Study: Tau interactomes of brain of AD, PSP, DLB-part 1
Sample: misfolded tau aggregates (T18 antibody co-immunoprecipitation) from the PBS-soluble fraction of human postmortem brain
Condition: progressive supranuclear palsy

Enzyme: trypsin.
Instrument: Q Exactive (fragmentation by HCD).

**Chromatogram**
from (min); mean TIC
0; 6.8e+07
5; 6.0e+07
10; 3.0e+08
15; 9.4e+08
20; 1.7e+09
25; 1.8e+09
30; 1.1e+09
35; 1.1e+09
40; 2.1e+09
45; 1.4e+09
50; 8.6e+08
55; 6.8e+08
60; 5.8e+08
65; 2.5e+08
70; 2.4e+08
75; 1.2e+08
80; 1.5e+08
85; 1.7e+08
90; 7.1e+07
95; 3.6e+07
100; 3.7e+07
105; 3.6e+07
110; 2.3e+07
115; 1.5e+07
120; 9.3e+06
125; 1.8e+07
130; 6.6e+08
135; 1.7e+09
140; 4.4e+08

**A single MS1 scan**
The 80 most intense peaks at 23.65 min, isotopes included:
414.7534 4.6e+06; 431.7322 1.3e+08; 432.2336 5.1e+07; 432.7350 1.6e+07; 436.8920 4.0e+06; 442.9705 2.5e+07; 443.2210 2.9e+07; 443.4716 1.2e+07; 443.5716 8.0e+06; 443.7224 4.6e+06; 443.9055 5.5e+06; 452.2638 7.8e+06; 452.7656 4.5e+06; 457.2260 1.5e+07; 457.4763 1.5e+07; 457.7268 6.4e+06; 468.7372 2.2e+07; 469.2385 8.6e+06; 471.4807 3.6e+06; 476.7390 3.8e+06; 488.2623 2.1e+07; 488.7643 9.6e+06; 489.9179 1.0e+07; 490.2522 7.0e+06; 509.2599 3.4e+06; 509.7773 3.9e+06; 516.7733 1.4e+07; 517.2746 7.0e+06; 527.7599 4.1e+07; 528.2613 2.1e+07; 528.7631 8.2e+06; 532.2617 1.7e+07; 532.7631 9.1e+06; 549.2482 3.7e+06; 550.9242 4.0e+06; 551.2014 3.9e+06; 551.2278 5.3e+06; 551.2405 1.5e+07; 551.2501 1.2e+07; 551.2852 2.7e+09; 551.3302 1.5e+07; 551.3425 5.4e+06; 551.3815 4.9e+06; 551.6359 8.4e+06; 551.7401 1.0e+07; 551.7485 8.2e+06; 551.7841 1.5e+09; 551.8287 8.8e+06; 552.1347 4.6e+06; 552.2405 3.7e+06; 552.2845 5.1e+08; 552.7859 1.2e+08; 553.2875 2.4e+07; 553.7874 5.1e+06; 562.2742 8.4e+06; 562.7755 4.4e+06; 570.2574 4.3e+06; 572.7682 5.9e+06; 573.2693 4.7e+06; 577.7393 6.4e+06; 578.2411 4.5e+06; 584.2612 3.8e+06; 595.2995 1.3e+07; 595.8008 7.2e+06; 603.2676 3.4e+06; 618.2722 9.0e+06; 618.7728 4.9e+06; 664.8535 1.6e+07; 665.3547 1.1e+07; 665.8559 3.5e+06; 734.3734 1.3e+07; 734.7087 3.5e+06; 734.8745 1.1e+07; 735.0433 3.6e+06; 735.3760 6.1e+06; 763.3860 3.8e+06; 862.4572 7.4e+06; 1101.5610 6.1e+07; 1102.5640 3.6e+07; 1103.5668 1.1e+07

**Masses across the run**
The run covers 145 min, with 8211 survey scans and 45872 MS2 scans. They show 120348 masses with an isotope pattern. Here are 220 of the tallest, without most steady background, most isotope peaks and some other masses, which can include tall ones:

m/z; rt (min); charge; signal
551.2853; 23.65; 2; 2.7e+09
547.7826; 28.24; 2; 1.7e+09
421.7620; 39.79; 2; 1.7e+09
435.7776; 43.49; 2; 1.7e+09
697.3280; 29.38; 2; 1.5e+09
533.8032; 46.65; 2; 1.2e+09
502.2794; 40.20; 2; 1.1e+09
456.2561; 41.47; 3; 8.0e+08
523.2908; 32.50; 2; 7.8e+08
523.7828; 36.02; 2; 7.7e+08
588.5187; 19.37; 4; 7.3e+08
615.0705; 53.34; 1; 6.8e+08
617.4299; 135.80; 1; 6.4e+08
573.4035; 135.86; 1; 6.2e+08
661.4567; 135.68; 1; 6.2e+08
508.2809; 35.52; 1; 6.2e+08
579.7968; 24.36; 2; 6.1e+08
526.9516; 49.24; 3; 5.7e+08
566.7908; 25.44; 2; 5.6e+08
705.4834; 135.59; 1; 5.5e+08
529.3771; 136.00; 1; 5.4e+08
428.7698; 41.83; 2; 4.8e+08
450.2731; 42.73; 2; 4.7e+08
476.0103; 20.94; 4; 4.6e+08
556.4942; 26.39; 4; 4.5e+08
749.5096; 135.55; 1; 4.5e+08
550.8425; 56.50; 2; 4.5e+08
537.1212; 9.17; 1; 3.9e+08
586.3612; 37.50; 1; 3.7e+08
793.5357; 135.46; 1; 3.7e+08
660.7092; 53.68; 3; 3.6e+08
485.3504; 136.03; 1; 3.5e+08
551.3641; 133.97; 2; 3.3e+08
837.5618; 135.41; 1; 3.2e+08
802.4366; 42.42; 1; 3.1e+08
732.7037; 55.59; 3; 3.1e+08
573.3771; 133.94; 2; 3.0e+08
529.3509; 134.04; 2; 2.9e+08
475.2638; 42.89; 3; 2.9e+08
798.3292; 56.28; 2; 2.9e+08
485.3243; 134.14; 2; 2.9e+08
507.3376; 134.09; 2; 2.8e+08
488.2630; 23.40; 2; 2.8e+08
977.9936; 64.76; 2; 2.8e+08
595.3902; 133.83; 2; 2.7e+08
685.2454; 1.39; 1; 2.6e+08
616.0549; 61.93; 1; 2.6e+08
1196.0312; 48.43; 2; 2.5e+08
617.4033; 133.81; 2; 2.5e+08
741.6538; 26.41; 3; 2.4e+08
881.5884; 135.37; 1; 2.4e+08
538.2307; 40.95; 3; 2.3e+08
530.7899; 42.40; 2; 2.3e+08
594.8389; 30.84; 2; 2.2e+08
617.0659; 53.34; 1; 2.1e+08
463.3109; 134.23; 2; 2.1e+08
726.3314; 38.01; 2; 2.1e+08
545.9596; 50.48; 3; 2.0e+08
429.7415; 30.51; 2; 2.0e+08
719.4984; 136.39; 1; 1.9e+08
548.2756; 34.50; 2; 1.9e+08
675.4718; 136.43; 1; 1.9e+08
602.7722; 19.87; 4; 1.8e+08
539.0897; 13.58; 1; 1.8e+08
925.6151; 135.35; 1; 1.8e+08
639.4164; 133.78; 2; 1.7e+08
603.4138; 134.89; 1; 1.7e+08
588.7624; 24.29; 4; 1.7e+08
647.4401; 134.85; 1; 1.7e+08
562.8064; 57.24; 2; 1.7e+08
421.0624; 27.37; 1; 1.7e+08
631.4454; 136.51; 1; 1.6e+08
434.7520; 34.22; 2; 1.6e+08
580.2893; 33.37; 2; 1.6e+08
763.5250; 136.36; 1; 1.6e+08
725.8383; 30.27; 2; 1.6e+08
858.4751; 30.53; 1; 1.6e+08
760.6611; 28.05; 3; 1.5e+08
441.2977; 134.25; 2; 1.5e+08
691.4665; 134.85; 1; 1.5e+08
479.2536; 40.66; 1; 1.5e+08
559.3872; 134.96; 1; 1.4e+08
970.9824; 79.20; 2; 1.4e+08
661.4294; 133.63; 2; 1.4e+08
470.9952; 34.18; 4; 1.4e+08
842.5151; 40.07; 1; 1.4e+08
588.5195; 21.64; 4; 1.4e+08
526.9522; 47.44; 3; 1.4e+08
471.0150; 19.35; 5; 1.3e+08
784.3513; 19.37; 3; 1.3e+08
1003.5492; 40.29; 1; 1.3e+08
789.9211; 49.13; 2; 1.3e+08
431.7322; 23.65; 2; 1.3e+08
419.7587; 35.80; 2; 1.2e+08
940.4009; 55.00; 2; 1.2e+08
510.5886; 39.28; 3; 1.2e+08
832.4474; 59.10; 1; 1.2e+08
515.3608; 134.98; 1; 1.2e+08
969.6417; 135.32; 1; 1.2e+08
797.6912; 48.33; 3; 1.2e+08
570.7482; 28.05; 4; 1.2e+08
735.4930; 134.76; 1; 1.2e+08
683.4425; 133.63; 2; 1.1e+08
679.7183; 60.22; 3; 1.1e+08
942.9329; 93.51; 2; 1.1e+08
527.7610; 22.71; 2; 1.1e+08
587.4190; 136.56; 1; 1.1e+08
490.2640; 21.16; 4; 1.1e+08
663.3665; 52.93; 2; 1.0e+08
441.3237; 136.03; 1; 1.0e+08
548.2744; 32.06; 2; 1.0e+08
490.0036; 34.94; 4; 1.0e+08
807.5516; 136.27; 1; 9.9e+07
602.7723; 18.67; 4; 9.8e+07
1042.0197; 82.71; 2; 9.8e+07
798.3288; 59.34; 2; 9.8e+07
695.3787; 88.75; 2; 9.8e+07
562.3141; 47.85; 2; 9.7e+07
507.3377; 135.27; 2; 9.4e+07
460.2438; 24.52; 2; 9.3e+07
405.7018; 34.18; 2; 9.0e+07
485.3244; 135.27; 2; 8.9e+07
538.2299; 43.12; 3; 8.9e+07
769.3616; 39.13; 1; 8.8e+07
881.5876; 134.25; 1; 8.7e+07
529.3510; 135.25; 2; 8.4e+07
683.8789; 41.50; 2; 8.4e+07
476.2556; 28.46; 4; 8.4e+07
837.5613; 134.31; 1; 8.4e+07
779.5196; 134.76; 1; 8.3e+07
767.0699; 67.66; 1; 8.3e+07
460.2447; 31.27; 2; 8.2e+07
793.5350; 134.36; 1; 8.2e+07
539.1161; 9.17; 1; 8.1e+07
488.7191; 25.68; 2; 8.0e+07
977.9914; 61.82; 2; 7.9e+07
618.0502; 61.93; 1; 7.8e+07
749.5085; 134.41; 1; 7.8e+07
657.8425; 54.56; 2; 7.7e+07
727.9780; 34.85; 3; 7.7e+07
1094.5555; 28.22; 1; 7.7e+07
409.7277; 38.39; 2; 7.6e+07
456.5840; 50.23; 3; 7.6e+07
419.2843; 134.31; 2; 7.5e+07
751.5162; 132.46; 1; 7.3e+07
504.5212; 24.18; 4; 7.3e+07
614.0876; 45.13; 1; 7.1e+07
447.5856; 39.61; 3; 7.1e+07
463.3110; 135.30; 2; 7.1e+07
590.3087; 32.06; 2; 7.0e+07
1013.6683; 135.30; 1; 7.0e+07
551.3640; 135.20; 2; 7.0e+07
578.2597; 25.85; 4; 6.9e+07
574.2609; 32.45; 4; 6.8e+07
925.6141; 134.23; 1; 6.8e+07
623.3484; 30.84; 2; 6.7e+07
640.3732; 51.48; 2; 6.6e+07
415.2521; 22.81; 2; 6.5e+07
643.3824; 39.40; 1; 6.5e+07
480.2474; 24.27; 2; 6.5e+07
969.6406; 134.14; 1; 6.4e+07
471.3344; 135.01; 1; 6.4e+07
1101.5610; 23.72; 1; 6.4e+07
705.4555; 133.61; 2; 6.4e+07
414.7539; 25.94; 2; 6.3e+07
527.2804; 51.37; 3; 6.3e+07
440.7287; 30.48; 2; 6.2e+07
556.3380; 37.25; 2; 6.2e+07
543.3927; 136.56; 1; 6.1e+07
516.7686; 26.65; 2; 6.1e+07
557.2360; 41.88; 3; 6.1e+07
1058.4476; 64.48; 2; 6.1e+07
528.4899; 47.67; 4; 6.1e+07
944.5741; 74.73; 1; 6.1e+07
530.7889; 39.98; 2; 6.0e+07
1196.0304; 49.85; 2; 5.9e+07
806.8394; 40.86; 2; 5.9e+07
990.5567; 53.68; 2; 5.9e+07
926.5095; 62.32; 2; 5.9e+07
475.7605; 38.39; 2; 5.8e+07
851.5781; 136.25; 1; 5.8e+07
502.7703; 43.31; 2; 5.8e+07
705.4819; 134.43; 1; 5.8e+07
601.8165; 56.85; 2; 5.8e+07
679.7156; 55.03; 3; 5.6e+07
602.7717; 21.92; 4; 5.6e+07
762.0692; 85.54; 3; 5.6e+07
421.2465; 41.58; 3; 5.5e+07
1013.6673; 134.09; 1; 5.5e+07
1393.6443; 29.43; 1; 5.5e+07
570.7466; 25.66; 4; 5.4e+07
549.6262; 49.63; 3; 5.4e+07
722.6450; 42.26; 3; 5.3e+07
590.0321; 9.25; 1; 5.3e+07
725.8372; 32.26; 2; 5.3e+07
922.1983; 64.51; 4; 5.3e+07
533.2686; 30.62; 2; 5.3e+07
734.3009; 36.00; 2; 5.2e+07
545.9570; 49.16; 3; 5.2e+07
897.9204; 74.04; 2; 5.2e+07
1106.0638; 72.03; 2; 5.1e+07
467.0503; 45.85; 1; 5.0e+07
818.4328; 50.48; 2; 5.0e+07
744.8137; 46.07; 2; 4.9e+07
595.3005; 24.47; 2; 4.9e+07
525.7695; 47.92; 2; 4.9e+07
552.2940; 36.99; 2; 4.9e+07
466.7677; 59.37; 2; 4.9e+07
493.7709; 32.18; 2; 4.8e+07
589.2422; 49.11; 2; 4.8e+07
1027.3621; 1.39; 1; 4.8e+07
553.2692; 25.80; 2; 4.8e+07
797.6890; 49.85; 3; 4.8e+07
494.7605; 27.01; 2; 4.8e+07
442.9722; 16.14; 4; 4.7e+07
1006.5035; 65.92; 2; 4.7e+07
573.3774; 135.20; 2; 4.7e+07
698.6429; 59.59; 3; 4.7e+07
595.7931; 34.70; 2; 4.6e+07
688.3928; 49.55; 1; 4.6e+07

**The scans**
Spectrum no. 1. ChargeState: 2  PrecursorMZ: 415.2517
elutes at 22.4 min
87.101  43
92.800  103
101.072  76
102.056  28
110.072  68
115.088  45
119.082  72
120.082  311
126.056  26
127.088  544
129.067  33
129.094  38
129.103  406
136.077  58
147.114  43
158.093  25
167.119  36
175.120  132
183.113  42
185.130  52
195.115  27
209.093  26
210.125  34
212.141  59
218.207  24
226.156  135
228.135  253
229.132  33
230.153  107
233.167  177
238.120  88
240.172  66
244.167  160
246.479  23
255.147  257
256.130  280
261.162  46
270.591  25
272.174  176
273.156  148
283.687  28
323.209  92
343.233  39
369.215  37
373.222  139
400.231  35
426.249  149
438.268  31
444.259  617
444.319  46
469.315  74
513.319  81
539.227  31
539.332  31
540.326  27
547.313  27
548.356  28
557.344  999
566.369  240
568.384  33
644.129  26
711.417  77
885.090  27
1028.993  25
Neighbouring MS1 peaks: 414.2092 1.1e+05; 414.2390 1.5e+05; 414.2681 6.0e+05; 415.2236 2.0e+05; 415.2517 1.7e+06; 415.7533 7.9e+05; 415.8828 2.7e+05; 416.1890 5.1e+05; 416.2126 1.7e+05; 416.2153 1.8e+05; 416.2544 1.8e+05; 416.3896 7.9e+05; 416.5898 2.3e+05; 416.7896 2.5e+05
Top candidate: TKSLQPR
Estimated probability: 0.90
Other candidates: none in contention
From: General transcription factor 3C polypeptide 1 (GTF3C1, Q12789)
Identified fragments:
  175.120 y1
  272.174 y2
  400.231 y3
  513.319 y4
  230.153 b2
  158.093 y1-NH3
  255.147 y2-NH3
  711.417 y6-NH3
  212.141 b2-H2O
  101.072 imm. Q

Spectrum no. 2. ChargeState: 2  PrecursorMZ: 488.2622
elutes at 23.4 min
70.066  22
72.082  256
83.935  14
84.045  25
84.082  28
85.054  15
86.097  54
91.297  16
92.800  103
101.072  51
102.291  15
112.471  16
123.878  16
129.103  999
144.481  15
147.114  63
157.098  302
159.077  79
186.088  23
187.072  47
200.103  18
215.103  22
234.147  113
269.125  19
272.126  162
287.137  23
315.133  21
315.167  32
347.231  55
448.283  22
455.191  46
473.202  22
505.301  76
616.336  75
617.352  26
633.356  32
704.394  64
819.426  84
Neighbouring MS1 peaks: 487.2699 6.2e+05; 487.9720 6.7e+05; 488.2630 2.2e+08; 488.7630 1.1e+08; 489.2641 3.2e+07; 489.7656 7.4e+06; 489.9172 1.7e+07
Top candidate: GVDAQGTLSK
Estimated probability: 0.99
Other candidates: none in contention
From: Myelin basic protein (MBP, P02686)
Identified fragments:
  147.114 y1
  234.147 y2
  347.231 y3
  448.283 y4
  505.301 y5
  633.356 y6
  704.394 y7
  819.426 y8
  157.098 b2
  272.126 b3
  616.336 y6-NH3
  129.103 a2
  159.077 internal-GT
  186.088 internal-QG
  187.072 internal-DA
  200.103 internal-AQ
  215.103 internal-VD
  269.125 internal-QGT-H2O
  287.137 internal-QGT
  315.133 internal-DAQ
  72.082 imm. V
  84.045 imm. Q-NH3
  84.082 imm. K-NH3
  86.097 imm. L/I
  101.072 imm. Q

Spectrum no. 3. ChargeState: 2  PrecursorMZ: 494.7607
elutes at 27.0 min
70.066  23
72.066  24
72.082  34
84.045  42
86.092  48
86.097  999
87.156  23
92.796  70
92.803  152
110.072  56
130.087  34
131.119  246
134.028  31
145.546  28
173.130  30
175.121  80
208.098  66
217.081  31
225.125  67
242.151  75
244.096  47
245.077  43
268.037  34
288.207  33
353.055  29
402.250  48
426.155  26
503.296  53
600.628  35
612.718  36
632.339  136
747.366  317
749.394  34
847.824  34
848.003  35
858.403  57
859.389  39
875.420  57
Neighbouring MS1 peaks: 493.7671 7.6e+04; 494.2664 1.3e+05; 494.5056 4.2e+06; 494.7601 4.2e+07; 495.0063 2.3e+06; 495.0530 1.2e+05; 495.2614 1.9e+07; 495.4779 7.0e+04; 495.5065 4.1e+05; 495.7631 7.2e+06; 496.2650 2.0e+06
Top candidate: LQDETNLR
Estimated probability: 0.99
Other candidates: none in contention
From: Glial fibrillary acidic protein (GFAP, P14136)
Identified fragments:
  175.121 y1
  288.207 y2
  402.250 y3
  503.296 y4
  632.339 y5
  747.366 y6
  875.420 y7
  242.151 b2
  858.403 y7-NH3
  225.125 b2-NH3
  217.081 internal-DE-CO
  244.096 internal-QD
  245.077 internal-DE
  84.045 imm. E-H2O
  86.097 imm. L/I

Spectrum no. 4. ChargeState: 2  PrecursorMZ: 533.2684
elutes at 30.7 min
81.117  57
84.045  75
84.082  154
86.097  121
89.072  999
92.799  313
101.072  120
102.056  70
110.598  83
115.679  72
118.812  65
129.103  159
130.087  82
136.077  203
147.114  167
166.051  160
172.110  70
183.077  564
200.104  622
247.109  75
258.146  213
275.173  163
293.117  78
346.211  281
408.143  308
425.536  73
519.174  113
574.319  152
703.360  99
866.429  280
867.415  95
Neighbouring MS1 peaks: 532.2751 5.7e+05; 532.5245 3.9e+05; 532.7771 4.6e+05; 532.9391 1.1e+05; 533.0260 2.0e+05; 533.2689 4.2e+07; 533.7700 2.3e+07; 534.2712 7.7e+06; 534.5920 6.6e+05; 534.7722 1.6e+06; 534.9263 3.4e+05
Top candidate: AQYEDIAQK
Estimated probability: 0.99
Other candidates: none in contention
From: Keratin, type II cytoskeletal 1 (KRT1, P04264) (or a close relative), a common contaminant
Identified fragments:
  147.114 y1
  275.173 y2
  346.211 y3
  574.319 y5
  703.360 y6
  866.429 y7
  200.104 b2
  129.103 y1-H2O
  130.087 y1-NH3
  258.146 y2-NH3
  183.077 b2-NH3
  172.110 a2
  293.117 internal-YE
  408.143 internal-YED
  84.045 imm. E-H2O
  84.082 imm. K-NH3
  86.097 imm. L/I
  101.072 imm. Q
  102.056 imm. E
  136.077 imm. Y

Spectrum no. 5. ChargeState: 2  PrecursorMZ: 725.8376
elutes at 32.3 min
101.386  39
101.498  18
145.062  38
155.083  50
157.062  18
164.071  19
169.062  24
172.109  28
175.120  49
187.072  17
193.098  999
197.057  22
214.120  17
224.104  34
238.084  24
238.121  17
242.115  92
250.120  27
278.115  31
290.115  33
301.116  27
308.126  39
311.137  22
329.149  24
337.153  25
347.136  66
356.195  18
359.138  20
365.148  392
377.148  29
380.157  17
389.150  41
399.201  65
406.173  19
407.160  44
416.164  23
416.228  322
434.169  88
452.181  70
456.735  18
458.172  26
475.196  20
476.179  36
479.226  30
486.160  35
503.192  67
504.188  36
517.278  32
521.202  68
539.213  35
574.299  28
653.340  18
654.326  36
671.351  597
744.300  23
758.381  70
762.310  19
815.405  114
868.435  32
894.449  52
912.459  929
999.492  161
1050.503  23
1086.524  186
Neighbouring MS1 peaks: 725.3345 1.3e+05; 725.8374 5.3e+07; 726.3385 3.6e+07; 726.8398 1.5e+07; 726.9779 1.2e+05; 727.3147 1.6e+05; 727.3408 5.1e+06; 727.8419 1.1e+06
Top candidate: (+57.02)-SGYSSPGSPGTPGSR
Estimated probability: 0.65
Other candidates: none in contention
From: Microtubule-associated protein tau (MAPT, P10636), if the peptide is right
Identified fragments:
  175.120 y1
  416.228 y4
  517.278 y5
  574.299 y6
  671.351 y7
  758.381 y8
  815.405 y9
  912.459 y10
  456.735 y10^2
  999.492 y11
  1086.524 y12
  145.062 b1
  365.148 b3
  452.181 b4
  539.213 b5
  399.201 y4-NH3
  653.340 y7-H2O
  654.326 y7-NH3
  894.449 y10-H2O
  347.136 b3-H2O
  434.169 b4-H2O
  521.202 b5-H2O
  762.310 b8-H2O
  337.153 a3
  155.083 internal-PG
  224.104 internal-SPG-H2O
  242.115 internal-SPG
  290.115 internal-GYS-H2O
  308.126 internal-GYS
  329.149 internal-SSPG

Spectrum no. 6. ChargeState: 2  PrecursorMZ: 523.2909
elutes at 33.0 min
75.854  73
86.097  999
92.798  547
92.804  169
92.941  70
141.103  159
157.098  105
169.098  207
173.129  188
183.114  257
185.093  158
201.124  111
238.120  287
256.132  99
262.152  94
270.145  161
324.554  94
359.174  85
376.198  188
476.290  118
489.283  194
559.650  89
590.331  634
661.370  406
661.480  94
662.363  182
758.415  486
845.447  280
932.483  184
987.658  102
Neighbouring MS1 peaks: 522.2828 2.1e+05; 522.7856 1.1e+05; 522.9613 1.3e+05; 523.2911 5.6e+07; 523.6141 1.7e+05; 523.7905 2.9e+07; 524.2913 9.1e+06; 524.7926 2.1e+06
Top candidate: LSSPATLNSR
Estimated probability: 0.99
Other candidates: none in contention
From: Trypsin (P00761, Sus scrofa), a common contaminant
Identified fragments:
  262.152 y2
  376.198 y3
  489.283 y4
  590.331 y5
  661.370 y6
  758.415 y7
  845.447 y8
  932.483 y9
  201.124 b2
  359.174 y3-NH3
  183.114 b2-H2O
  270.145 b3-H2O
  173.129 a2
  141.103 internal-PA-CO
  157.098 internal-SP-CO
  169.098 internal-PA
  185.093 internal-SP
  238.120 internal-SPA-H2O
  256.132 internal-SPA
  86.097 imm. L/I

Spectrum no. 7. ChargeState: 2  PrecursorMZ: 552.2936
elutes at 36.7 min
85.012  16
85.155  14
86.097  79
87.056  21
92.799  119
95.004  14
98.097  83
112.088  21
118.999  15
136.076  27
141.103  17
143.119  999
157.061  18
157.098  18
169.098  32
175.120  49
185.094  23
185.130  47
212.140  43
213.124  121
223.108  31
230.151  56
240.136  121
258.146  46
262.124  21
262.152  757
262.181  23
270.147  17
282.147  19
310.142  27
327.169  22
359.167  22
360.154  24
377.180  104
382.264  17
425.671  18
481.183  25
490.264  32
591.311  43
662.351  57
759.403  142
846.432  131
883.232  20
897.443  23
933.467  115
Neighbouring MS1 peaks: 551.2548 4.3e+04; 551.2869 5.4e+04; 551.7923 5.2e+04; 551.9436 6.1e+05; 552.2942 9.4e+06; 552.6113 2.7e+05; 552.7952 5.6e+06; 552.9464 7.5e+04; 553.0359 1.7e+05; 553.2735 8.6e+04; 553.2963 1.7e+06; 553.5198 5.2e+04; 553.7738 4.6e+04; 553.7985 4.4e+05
Top candidate: KELENLDSR
Estimated probability: 0.99
Other candidates: none in contention
From: MutS protein homolog 5 (MSH5, O43196)
Identified fragments:
  175.120 y1
  262.152 y2
  377.180 y3
  490.264 y4
  846.432 y7
  258.146 b2
  359.167 y3-H2O
  360.154 y3-NH3
  240.136 b2-H2O
  230.151 a2
  86.097 imm. L/I
  87.056 imm. N
  112.088 imm. R-NH3

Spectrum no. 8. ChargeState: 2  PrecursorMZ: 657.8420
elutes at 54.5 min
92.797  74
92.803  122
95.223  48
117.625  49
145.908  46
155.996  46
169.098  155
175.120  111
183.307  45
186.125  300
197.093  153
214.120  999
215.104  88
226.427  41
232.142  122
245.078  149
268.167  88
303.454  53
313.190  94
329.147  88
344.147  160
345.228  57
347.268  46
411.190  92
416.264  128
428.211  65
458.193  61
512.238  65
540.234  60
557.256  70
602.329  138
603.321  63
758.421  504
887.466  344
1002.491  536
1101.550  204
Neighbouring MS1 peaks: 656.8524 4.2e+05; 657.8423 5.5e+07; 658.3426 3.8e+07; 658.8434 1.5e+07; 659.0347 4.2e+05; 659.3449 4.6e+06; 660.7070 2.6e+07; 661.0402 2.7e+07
Top candidate: VNVDEVGGEALGR
Estimated probability: 0.99
Other candidates: none in contention
From: Hemoglobin subunit beta (HBB, P68871) (or a close relative)
Identified fragments:
  175.120 y1
  232.142 y2
  345.228 y3
  416.264 y4
  602.329 y6
  758.421 y8
  887.466 y9
  1002.491 y10
  214.120 b2
  313.190 b3
  557.256 b5
  197.093 b2-NH3
  411.190 b4-NH3
  540.234 b5-NH3
  186.125 a2
  215.104 internal-VD
  245.078 internal-DE
  329.147 internal-NVD
  344.147 internal-VDE
  458.193 internal-NVDE

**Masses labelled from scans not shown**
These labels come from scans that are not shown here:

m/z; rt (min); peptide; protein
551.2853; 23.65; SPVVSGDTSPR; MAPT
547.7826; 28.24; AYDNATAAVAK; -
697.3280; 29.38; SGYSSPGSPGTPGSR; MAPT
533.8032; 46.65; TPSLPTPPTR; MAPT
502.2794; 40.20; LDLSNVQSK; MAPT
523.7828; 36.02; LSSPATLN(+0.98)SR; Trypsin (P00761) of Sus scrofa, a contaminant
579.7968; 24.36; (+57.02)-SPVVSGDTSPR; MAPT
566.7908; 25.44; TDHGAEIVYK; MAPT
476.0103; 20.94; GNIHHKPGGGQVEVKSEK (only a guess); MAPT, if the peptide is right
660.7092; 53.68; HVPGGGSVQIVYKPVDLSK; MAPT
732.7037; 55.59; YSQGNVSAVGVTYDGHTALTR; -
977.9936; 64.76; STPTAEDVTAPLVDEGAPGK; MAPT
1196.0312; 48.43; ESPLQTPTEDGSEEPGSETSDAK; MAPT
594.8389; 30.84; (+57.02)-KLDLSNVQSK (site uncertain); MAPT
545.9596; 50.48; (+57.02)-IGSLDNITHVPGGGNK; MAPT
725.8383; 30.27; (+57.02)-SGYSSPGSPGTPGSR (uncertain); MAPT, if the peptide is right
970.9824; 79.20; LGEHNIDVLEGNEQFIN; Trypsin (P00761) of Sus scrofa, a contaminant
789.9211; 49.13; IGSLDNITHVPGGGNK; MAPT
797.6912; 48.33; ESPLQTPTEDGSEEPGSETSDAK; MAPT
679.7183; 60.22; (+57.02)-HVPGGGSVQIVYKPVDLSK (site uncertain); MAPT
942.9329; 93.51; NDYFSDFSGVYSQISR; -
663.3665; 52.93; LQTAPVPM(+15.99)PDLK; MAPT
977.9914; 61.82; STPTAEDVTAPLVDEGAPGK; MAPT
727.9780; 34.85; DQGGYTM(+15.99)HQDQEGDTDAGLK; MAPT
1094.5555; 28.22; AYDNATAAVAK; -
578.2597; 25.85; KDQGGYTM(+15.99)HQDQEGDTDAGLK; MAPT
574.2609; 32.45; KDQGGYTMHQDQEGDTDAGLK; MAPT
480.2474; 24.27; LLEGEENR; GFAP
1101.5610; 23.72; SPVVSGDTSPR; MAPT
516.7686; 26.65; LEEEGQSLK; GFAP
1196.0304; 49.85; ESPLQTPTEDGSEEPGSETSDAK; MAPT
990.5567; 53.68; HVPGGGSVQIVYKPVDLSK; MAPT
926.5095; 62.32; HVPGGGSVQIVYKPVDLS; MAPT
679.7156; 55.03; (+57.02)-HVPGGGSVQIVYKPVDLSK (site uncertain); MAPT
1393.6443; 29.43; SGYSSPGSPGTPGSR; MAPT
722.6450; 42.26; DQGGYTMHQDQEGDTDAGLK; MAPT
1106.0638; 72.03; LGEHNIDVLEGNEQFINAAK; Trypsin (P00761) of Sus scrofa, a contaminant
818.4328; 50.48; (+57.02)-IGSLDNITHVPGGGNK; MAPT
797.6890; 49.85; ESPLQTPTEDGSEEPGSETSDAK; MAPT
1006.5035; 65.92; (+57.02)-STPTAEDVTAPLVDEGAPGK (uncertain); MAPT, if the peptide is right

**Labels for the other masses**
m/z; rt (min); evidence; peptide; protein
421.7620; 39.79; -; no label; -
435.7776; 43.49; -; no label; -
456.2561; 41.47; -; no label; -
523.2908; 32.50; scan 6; LSSPATLNSR; Trypsin (P00761) of Sus scrofa, a contaminant
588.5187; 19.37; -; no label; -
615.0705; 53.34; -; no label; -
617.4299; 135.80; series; probably a PEG-type polymer or detergent, in a series 44.026 Da apart in neutral mass; -
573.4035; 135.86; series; probably a PEG-type polymer or detergent, in a series 44.026 Da apart in neutral mass; -
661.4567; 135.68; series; probably a PEG-type polymer or detergent, in a series 44.026 Da apart in neutral mass; -
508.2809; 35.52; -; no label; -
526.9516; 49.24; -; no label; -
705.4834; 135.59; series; probably a PEG-type polymer or detergent, in a series 44.026 Da apart in neutral mass; -
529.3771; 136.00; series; probably a PEG-type polymer or detergent, in a series 44.026 Da apart in neutral mass; -
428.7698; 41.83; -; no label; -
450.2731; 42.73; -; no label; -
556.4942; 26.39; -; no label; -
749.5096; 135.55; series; probably a PEG-type polymer or detergent, in a series 44.026 Da apart in neutral mass; -
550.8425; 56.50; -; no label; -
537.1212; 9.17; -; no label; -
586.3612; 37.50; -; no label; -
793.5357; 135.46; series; probably a PEG-type polymer or detergent, in a series 44.026 Da apart in neutral mass; -
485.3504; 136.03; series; probably a PEG-type polymer or detergent, in a series 44.026 Da apart in neutral mass; -
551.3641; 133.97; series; probably a PEG-type polymer or detergent, in a series 44.026 Da apart in neutral mass; -
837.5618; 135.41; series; probably a PEG-type polymer or detergent, in a series 44.026 Da apart in neutral mass; -
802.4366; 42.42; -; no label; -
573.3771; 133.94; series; probably a PEG-type polymer or detergent, in a series 44.026 Da apart in neutral mass; -
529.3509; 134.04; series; probably a PEG-type polymer or detergent, in a series 44.026 Da apart in neutral mass; -
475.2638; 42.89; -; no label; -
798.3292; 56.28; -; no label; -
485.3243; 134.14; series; probably a PEG-type polymer or detergent, in a series 44.026 Da apart in neutral mass; -
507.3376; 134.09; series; probably a PEG-type polymer or detergent, in a series 44.026 Da apart in neutral mass; -
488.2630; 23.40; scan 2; GVDAQGTLSK; MBP
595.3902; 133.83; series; probably a PEG-type polymer or detergent, in a series 44.026 Da apart in neutral mass; -
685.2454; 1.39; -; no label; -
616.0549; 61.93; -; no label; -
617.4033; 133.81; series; probably a PEG-type polymer or detergent, in a series 44.026 Da apart in neutral mass; -
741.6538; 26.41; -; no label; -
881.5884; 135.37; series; probably a PEG-type polymer or detergent, in a series 44.026 Da apart in neutral mass; -
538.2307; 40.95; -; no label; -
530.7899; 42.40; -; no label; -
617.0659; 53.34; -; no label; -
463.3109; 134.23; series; probably a PEG-type polymer or detergent, in a series 44.026 Da apart in neutral mass; -
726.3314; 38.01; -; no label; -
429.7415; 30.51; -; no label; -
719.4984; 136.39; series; probably a PEG-type polymer or detergent, in a series 44.026 Da apart in neutral mass; -
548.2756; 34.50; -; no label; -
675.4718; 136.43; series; probably a PEG-type polymer or detergent, in a series 44.026 Da apart in neutral mass; -
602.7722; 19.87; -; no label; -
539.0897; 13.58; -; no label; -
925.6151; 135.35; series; probably a PEG-type polymer or detergent, in a series 44.026 Da apart in neutral mass; -
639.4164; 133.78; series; probably a PEG-type polymer or detergent, in a series 44.026 Da apart in neutral mass; -
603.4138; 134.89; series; probably a PEG-type polymer or detergent, in a series 44.026 Da apart in neutral mass; -
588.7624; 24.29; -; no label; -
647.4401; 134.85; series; probably a PEG-type polymer or detergent, in a series 44.026 Da apart in neutral mass; -
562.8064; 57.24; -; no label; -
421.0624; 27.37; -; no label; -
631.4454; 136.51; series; probably a PEG-type polymer or detergent, in a series 44.026 Da apart in neutral mass; -
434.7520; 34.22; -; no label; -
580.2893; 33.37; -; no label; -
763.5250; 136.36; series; probably a PEG-type polymer or detergent, in a series 44.026 Da apart in neutral mass; -
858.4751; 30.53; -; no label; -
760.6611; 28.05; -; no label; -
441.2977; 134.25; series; probably a PEG-type polymer or detergent, in a series 44.026 Da apart in neutral mass; -
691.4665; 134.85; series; probably a PEG-type polymer or detergent, in a series 44.026 Da apart in neutral mass; -
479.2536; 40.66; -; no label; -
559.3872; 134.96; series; probably a PEG-type polymer or detergent, in a series 44.026 Da apart in neutral mass; -
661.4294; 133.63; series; probably a PEG-type polymer or detergent, in a series 44.026 Da apart in neutral mass; -
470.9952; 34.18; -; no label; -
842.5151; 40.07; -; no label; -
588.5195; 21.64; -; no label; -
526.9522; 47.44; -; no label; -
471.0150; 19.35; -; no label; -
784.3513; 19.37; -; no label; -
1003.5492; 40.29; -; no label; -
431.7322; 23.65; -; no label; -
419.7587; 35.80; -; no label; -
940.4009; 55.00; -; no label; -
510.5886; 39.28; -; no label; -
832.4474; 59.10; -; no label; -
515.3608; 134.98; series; probably a PEG-type polymer or detergent, in a series 44.026 Da apart in neutral mass; -
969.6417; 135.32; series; probably a PEG-type polymer or detergent, in a series 44.026 Da apart in neutral mass; -
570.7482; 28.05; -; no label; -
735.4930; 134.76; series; probably a PEG-type polymer or detergent, in a series 44.026 Da apart in neutral mass; -
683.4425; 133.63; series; probably a PEG-type polymer or detergent, in a series 44.026 Da apart in neutral mass; -
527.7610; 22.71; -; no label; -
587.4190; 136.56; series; probably a PEG-type polymer or detergent, in a series 44.026 Da apart in neutral mass; -
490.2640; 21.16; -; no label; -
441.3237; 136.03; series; probably a PEG-type polymer or detergent, in a series 44.026 Da apart in neutral mass; -
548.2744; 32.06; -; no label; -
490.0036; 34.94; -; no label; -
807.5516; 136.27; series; probably a PEG-type polymer or detergent, in a series 44.026 Da apart in neutral mass; -
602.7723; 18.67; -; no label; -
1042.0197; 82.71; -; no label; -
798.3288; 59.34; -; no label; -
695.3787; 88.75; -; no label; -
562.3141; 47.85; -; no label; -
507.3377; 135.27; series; probably a PEG-type polymer or detergent, in a series 44.026 Da apart in neutral mass; -
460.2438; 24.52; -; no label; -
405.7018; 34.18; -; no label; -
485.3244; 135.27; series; probably a PEG-type polymer or detergent, in a series 44.026 Da apart in neutral mass; -
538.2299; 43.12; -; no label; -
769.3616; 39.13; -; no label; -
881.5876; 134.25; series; probably a PEG-type polymer or detergent, in a series 44.026 Da apart in neutral mass; -
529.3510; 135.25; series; probably a PEG-type polymer or detergent, in a series 44.026 Da apart in neutral mass; -
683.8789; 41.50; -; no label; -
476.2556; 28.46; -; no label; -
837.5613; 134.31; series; probably a PEG-type polymer or detergent, in a series 44.026 Da apart in neutral mass; -
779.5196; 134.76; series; probably a PEG-type polymer or detergent, in a series 44.026 Da apart in neutral mass; -
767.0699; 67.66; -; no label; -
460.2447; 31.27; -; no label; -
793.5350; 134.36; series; probably a PEG-type polymer or detergent, in a series 44.026 Da apart in neutral mass; -
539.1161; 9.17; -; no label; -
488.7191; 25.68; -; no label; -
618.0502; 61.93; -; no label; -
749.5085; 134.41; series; probably a PEG-type polymer or detergent, in a series 44.026 Da apart in neutral mass; -
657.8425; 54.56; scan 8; VNVDEVGGEALGR; HBB (or a close relative)
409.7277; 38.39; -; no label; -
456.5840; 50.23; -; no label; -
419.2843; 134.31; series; probably a PEG-type polymer or detergent, in a series 44.026 Da apart in neutral mass; -
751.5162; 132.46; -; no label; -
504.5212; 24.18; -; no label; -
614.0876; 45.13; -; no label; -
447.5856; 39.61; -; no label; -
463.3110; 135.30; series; probably a PEG-type polymer or detergent, in a series 44.026 Da apart in neutral mass; -
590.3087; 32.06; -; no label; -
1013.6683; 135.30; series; probably a PEG-type polymer or detergent, in a series 44.026 Da apart in neutral mass; -
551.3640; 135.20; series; probably a PEG-type polymer or detergent, in a series 44.026 Da apart in neutral mass; -
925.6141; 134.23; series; probably a PEG-type polymer or detergent, in a series 44.026 Da apart in neutral mass; -
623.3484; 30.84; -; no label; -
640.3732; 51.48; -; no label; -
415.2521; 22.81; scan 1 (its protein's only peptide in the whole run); TKSLQPR; GTF3C1 (rests on one peptide)
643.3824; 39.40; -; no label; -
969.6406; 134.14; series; probably a PEG-type polymer or detergent, in a series 44.026 Da apart in neutral mass; -
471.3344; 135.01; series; probably a PEG-type polymer or detergent, in a series 44.026 Da apart in neutral mass; -
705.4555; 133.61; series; probably a PEG-type polymer or detergent, in a series 44.026 Da apart in neutral mass; -
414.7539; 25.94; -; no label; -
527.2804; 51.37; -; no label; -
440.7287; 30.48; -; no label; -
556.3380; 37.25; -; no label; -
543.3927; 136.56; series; probably a PEG-type polymer or detergent, in a series 44.026 Da apart in neutral mass; -
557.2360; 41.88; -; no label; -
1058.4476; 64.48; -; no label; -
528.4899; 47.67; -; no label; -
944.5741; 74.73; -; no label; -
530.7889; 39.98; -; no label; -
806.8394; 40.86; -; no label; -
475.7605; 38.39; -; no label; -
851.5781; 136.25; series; probably a PEG-type polymer or detergent, in a series 44.026 Da apart in neutral mass; -
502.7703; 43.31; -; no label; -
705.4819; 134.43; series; probably a PEG-type polymer or detergent, in a series 44.026 Da apart in neutral mass; -
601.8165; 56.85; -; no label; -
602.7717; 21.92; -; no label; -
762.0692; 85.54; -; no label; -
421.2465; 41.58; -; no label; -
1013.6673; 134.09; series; probably a PEG-type polymer or detergent, in a series 44.026 Da apart in neutral mass; -
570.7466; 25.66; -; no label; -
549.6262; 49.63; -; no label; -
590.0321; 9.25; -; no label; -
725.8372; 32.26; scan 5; (+57.02)-SGYSSPGSPGTPGSR (uncertain); MAPT, if the peptide is right
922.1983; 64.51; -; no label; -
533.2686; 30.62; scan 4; AQYEDIAQK; KRT1 (or a close relative), a contaminant
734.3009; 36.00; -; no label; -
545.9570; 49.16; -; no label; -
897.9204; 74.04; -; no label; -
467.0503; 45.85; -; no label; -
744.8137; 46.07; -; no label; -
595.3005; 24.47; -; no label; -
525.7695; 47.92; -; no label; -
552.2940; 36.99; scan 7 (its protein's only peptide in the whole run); KELENLDSR; MSH5 (rests on one peptide)
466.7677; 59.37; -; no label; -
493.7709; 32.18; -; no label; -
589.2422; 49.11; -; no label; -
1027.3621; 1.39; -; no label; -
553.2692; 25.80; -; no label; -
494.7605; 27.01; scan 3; LQDETNLR; GFAP
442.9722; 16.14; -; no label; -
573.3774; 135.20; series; probably a PEG-type polymer or detergent, in a series 44.026 Da apart in neutral mass; -
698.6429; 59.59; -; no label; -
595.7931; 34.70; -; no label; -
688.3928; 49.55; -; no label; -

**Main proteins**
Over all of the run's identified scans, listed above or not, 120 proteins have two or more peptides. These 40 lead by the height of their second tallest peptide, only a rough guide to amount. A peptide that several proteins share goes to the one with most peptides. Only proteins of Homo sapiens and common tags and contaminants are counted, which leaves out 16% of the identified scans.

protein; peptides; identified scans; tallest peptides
Microtubule-associated protein tau (MAPT, P10636); 108; 779; 2.7e+09 1.5e+09 1.2e+09
Trypsin (P00761, Sus scrofa), a common contaminant; 13; 80; 7.8e+08 1.4e+08 5.1e+07
Glial fibrillary acidic protein (GFAP, P14136); 15; 39; 6.5e+07 6.1e+07 4.8e+07
Actin, cytoplasmic 2 (ACTG1, P63261) (or a close relative); 16; 38; 5.9e+07 4.2e+07 3.0e+07
Keratin, type II cytoskeletal 1 (KRT1, P04264), a common contaminant; 20; 55; 5.3e+07 4.0e+07 3.6e+07
Hemoglobin subunit beta (HBB, P68871); 7; 25; 7.7e+07 3.3e+07 1.7e+07
Myelin basic protein (MBP, P02686); 6; 22; 2.8e+08 2.6e+07 8.7e+06
Keratin, type I cytoskeletal 10 (KRT10, P13645), a common contaminant; 14; 39; 3.3e+07 1.8e+07 1.6e+07
Keratin, type I cytoskeletal 9 (KRT9, P35527), a common contaminant; 11; 21; 1.8e+07 1.2e+07 1.0e+07
Glyceraldehyde-3-phosphate dehydrogenase (GAPDH, P04406); 7; 21; 2.9e+07 1.2e+07 9.5e+06
Keratin, type II cytoskeletal 2 epidermal (KRT2, P35908), a common contaminant; 13; 23; 1.4e+07 1.1e+07 7.8e+06
Beta-synuclein (SNCB, Q16143); 4; 8; 1.7e+07 1.1e+07 1.5e+06
Ketimine reductase mu-crystallin (CRYM, Q14894); 5; 9; 8.1e+06 7.5e+06 2.2e+06
Fructose-bisphosphate aldolase A (ALDOA, P04075); 6; 8; 7.4e+06 5.9e+06 3.6e+06
Alpha-synuclein (SNCA, P37840); 3; 9; 6.8e+06 4.9e+06 3.0e+06
Triosephosphate isomerase (TPI1, P60174); 5; 12; 1.1e+07 4.6e+06 3.2e+06
Brain acid soluble protein 1 (BASP1, P80723); 9; 18; 6.1e+06 4.0e+06 3.7e+06
Neurofilament light polypeptide (NEFL, P07196); 4; 7; 4.5e+06 4.0e+06 3.7e+06
60 kDa heat shock protein, mitochondrial (HSPD1, P10809); 8; 12; 5.2e+06 3.6e+06 9.5e+05
Heat shock cognate 71 kDa protein (HSPA8, P11142); 9; 15; 7.6e+06 3.5e+06 2.5e+06
Protein-L-isoaspartate(D-aspartate) O-methyltransferase (PCMT1, P22061); 5; 6; 4.1e+06 3.3e+06 1.3e+06
Spectrin alpha chain, non-erythrocytic 1 (SPTAN1, Q13813); 26; 41; 4.1e+06 3.1e+06 2.8e+06
Glutamate dehydrogenase 1, mitochondrial (GLUD1, P00367); 6; 8; 3.5e+06 3.1e+06 3.0e+06
Elongation factor 1-alpha 2 (EEF1A2, Q05639); 3; 4; 4.1e+06 3.0e+06 8.6e+05
Clathrin light chain B (CLTB, P09497); 2; 3; 4.1e+06 3.0e+06
Cofilin-1 (CFL1, P23528); 3; 7; 4.9e+06 2.8e+06 4.4e+05
AP-2 complex subunit alpha-1 (AP2A1, O95782); 7; 11; 4.5e+06 2.7e+06 1.7e+06
14-3-3 protein epsilon (YWHAE, P62258); 5; 9; 5.3e+06 2.7e+06 1.6e+06
Myristoylated alanine-rich C-kinase substrate (MARCKS, P29966); 5; 6; 3.7e+06 2.7e+06 1.8e+06
Gamma-synuclein (SNCG, O76070); 4; 8; 4.3e+06 2.6e+06 1.9e+06
Tubulin beta-4B chain (TUBB4B, P68371); 8; 14; 2.5e+06 2.5e+06 1.6e+06
Microtubule-associated protein 6 (MAP6, Q96JE9); 7; 9; 4.9e+06 2.5e+06 1.4e+06
AP-2 complex subunit beta (AP2B1, P63010); 6; 8; 7.2e+06 2.5e+06 1.4e+06
Spectrin beta chain, non-erythrocytic 1 (SPTBN1, Q01082); 18; 27; 4.3e+06 2.4e+06 2.4e+06
Ferritin heavy chain (FTH1, P02794); 5; 8; 3.5e+06 2.4e+06 2.2e+06
14-3-3 protein beta/alpha (YWHAB, P31946); 3; 4; 5.4e+06 2.4e+06 1.9e+05
Clathrin heavy chain 1 (CLTC, Q00610); 9; 11; 2.4e+06 2.1e+06 1.5e+06
Cysteine and glycine-rich protein 1 (CSRP1, P21291); 4; 6; 3.0e+06 2.1e+06 8.8e+05
Dihydropyrimidinase-related protein 2 (DPYSL2, Q16555); 6; 14; 1.6e+07 2.0e+06 9.8e+05
Synapsin-1 (SYN1, P17600); 5; 7; 3.1e+06 1.9e+06 1.5e+06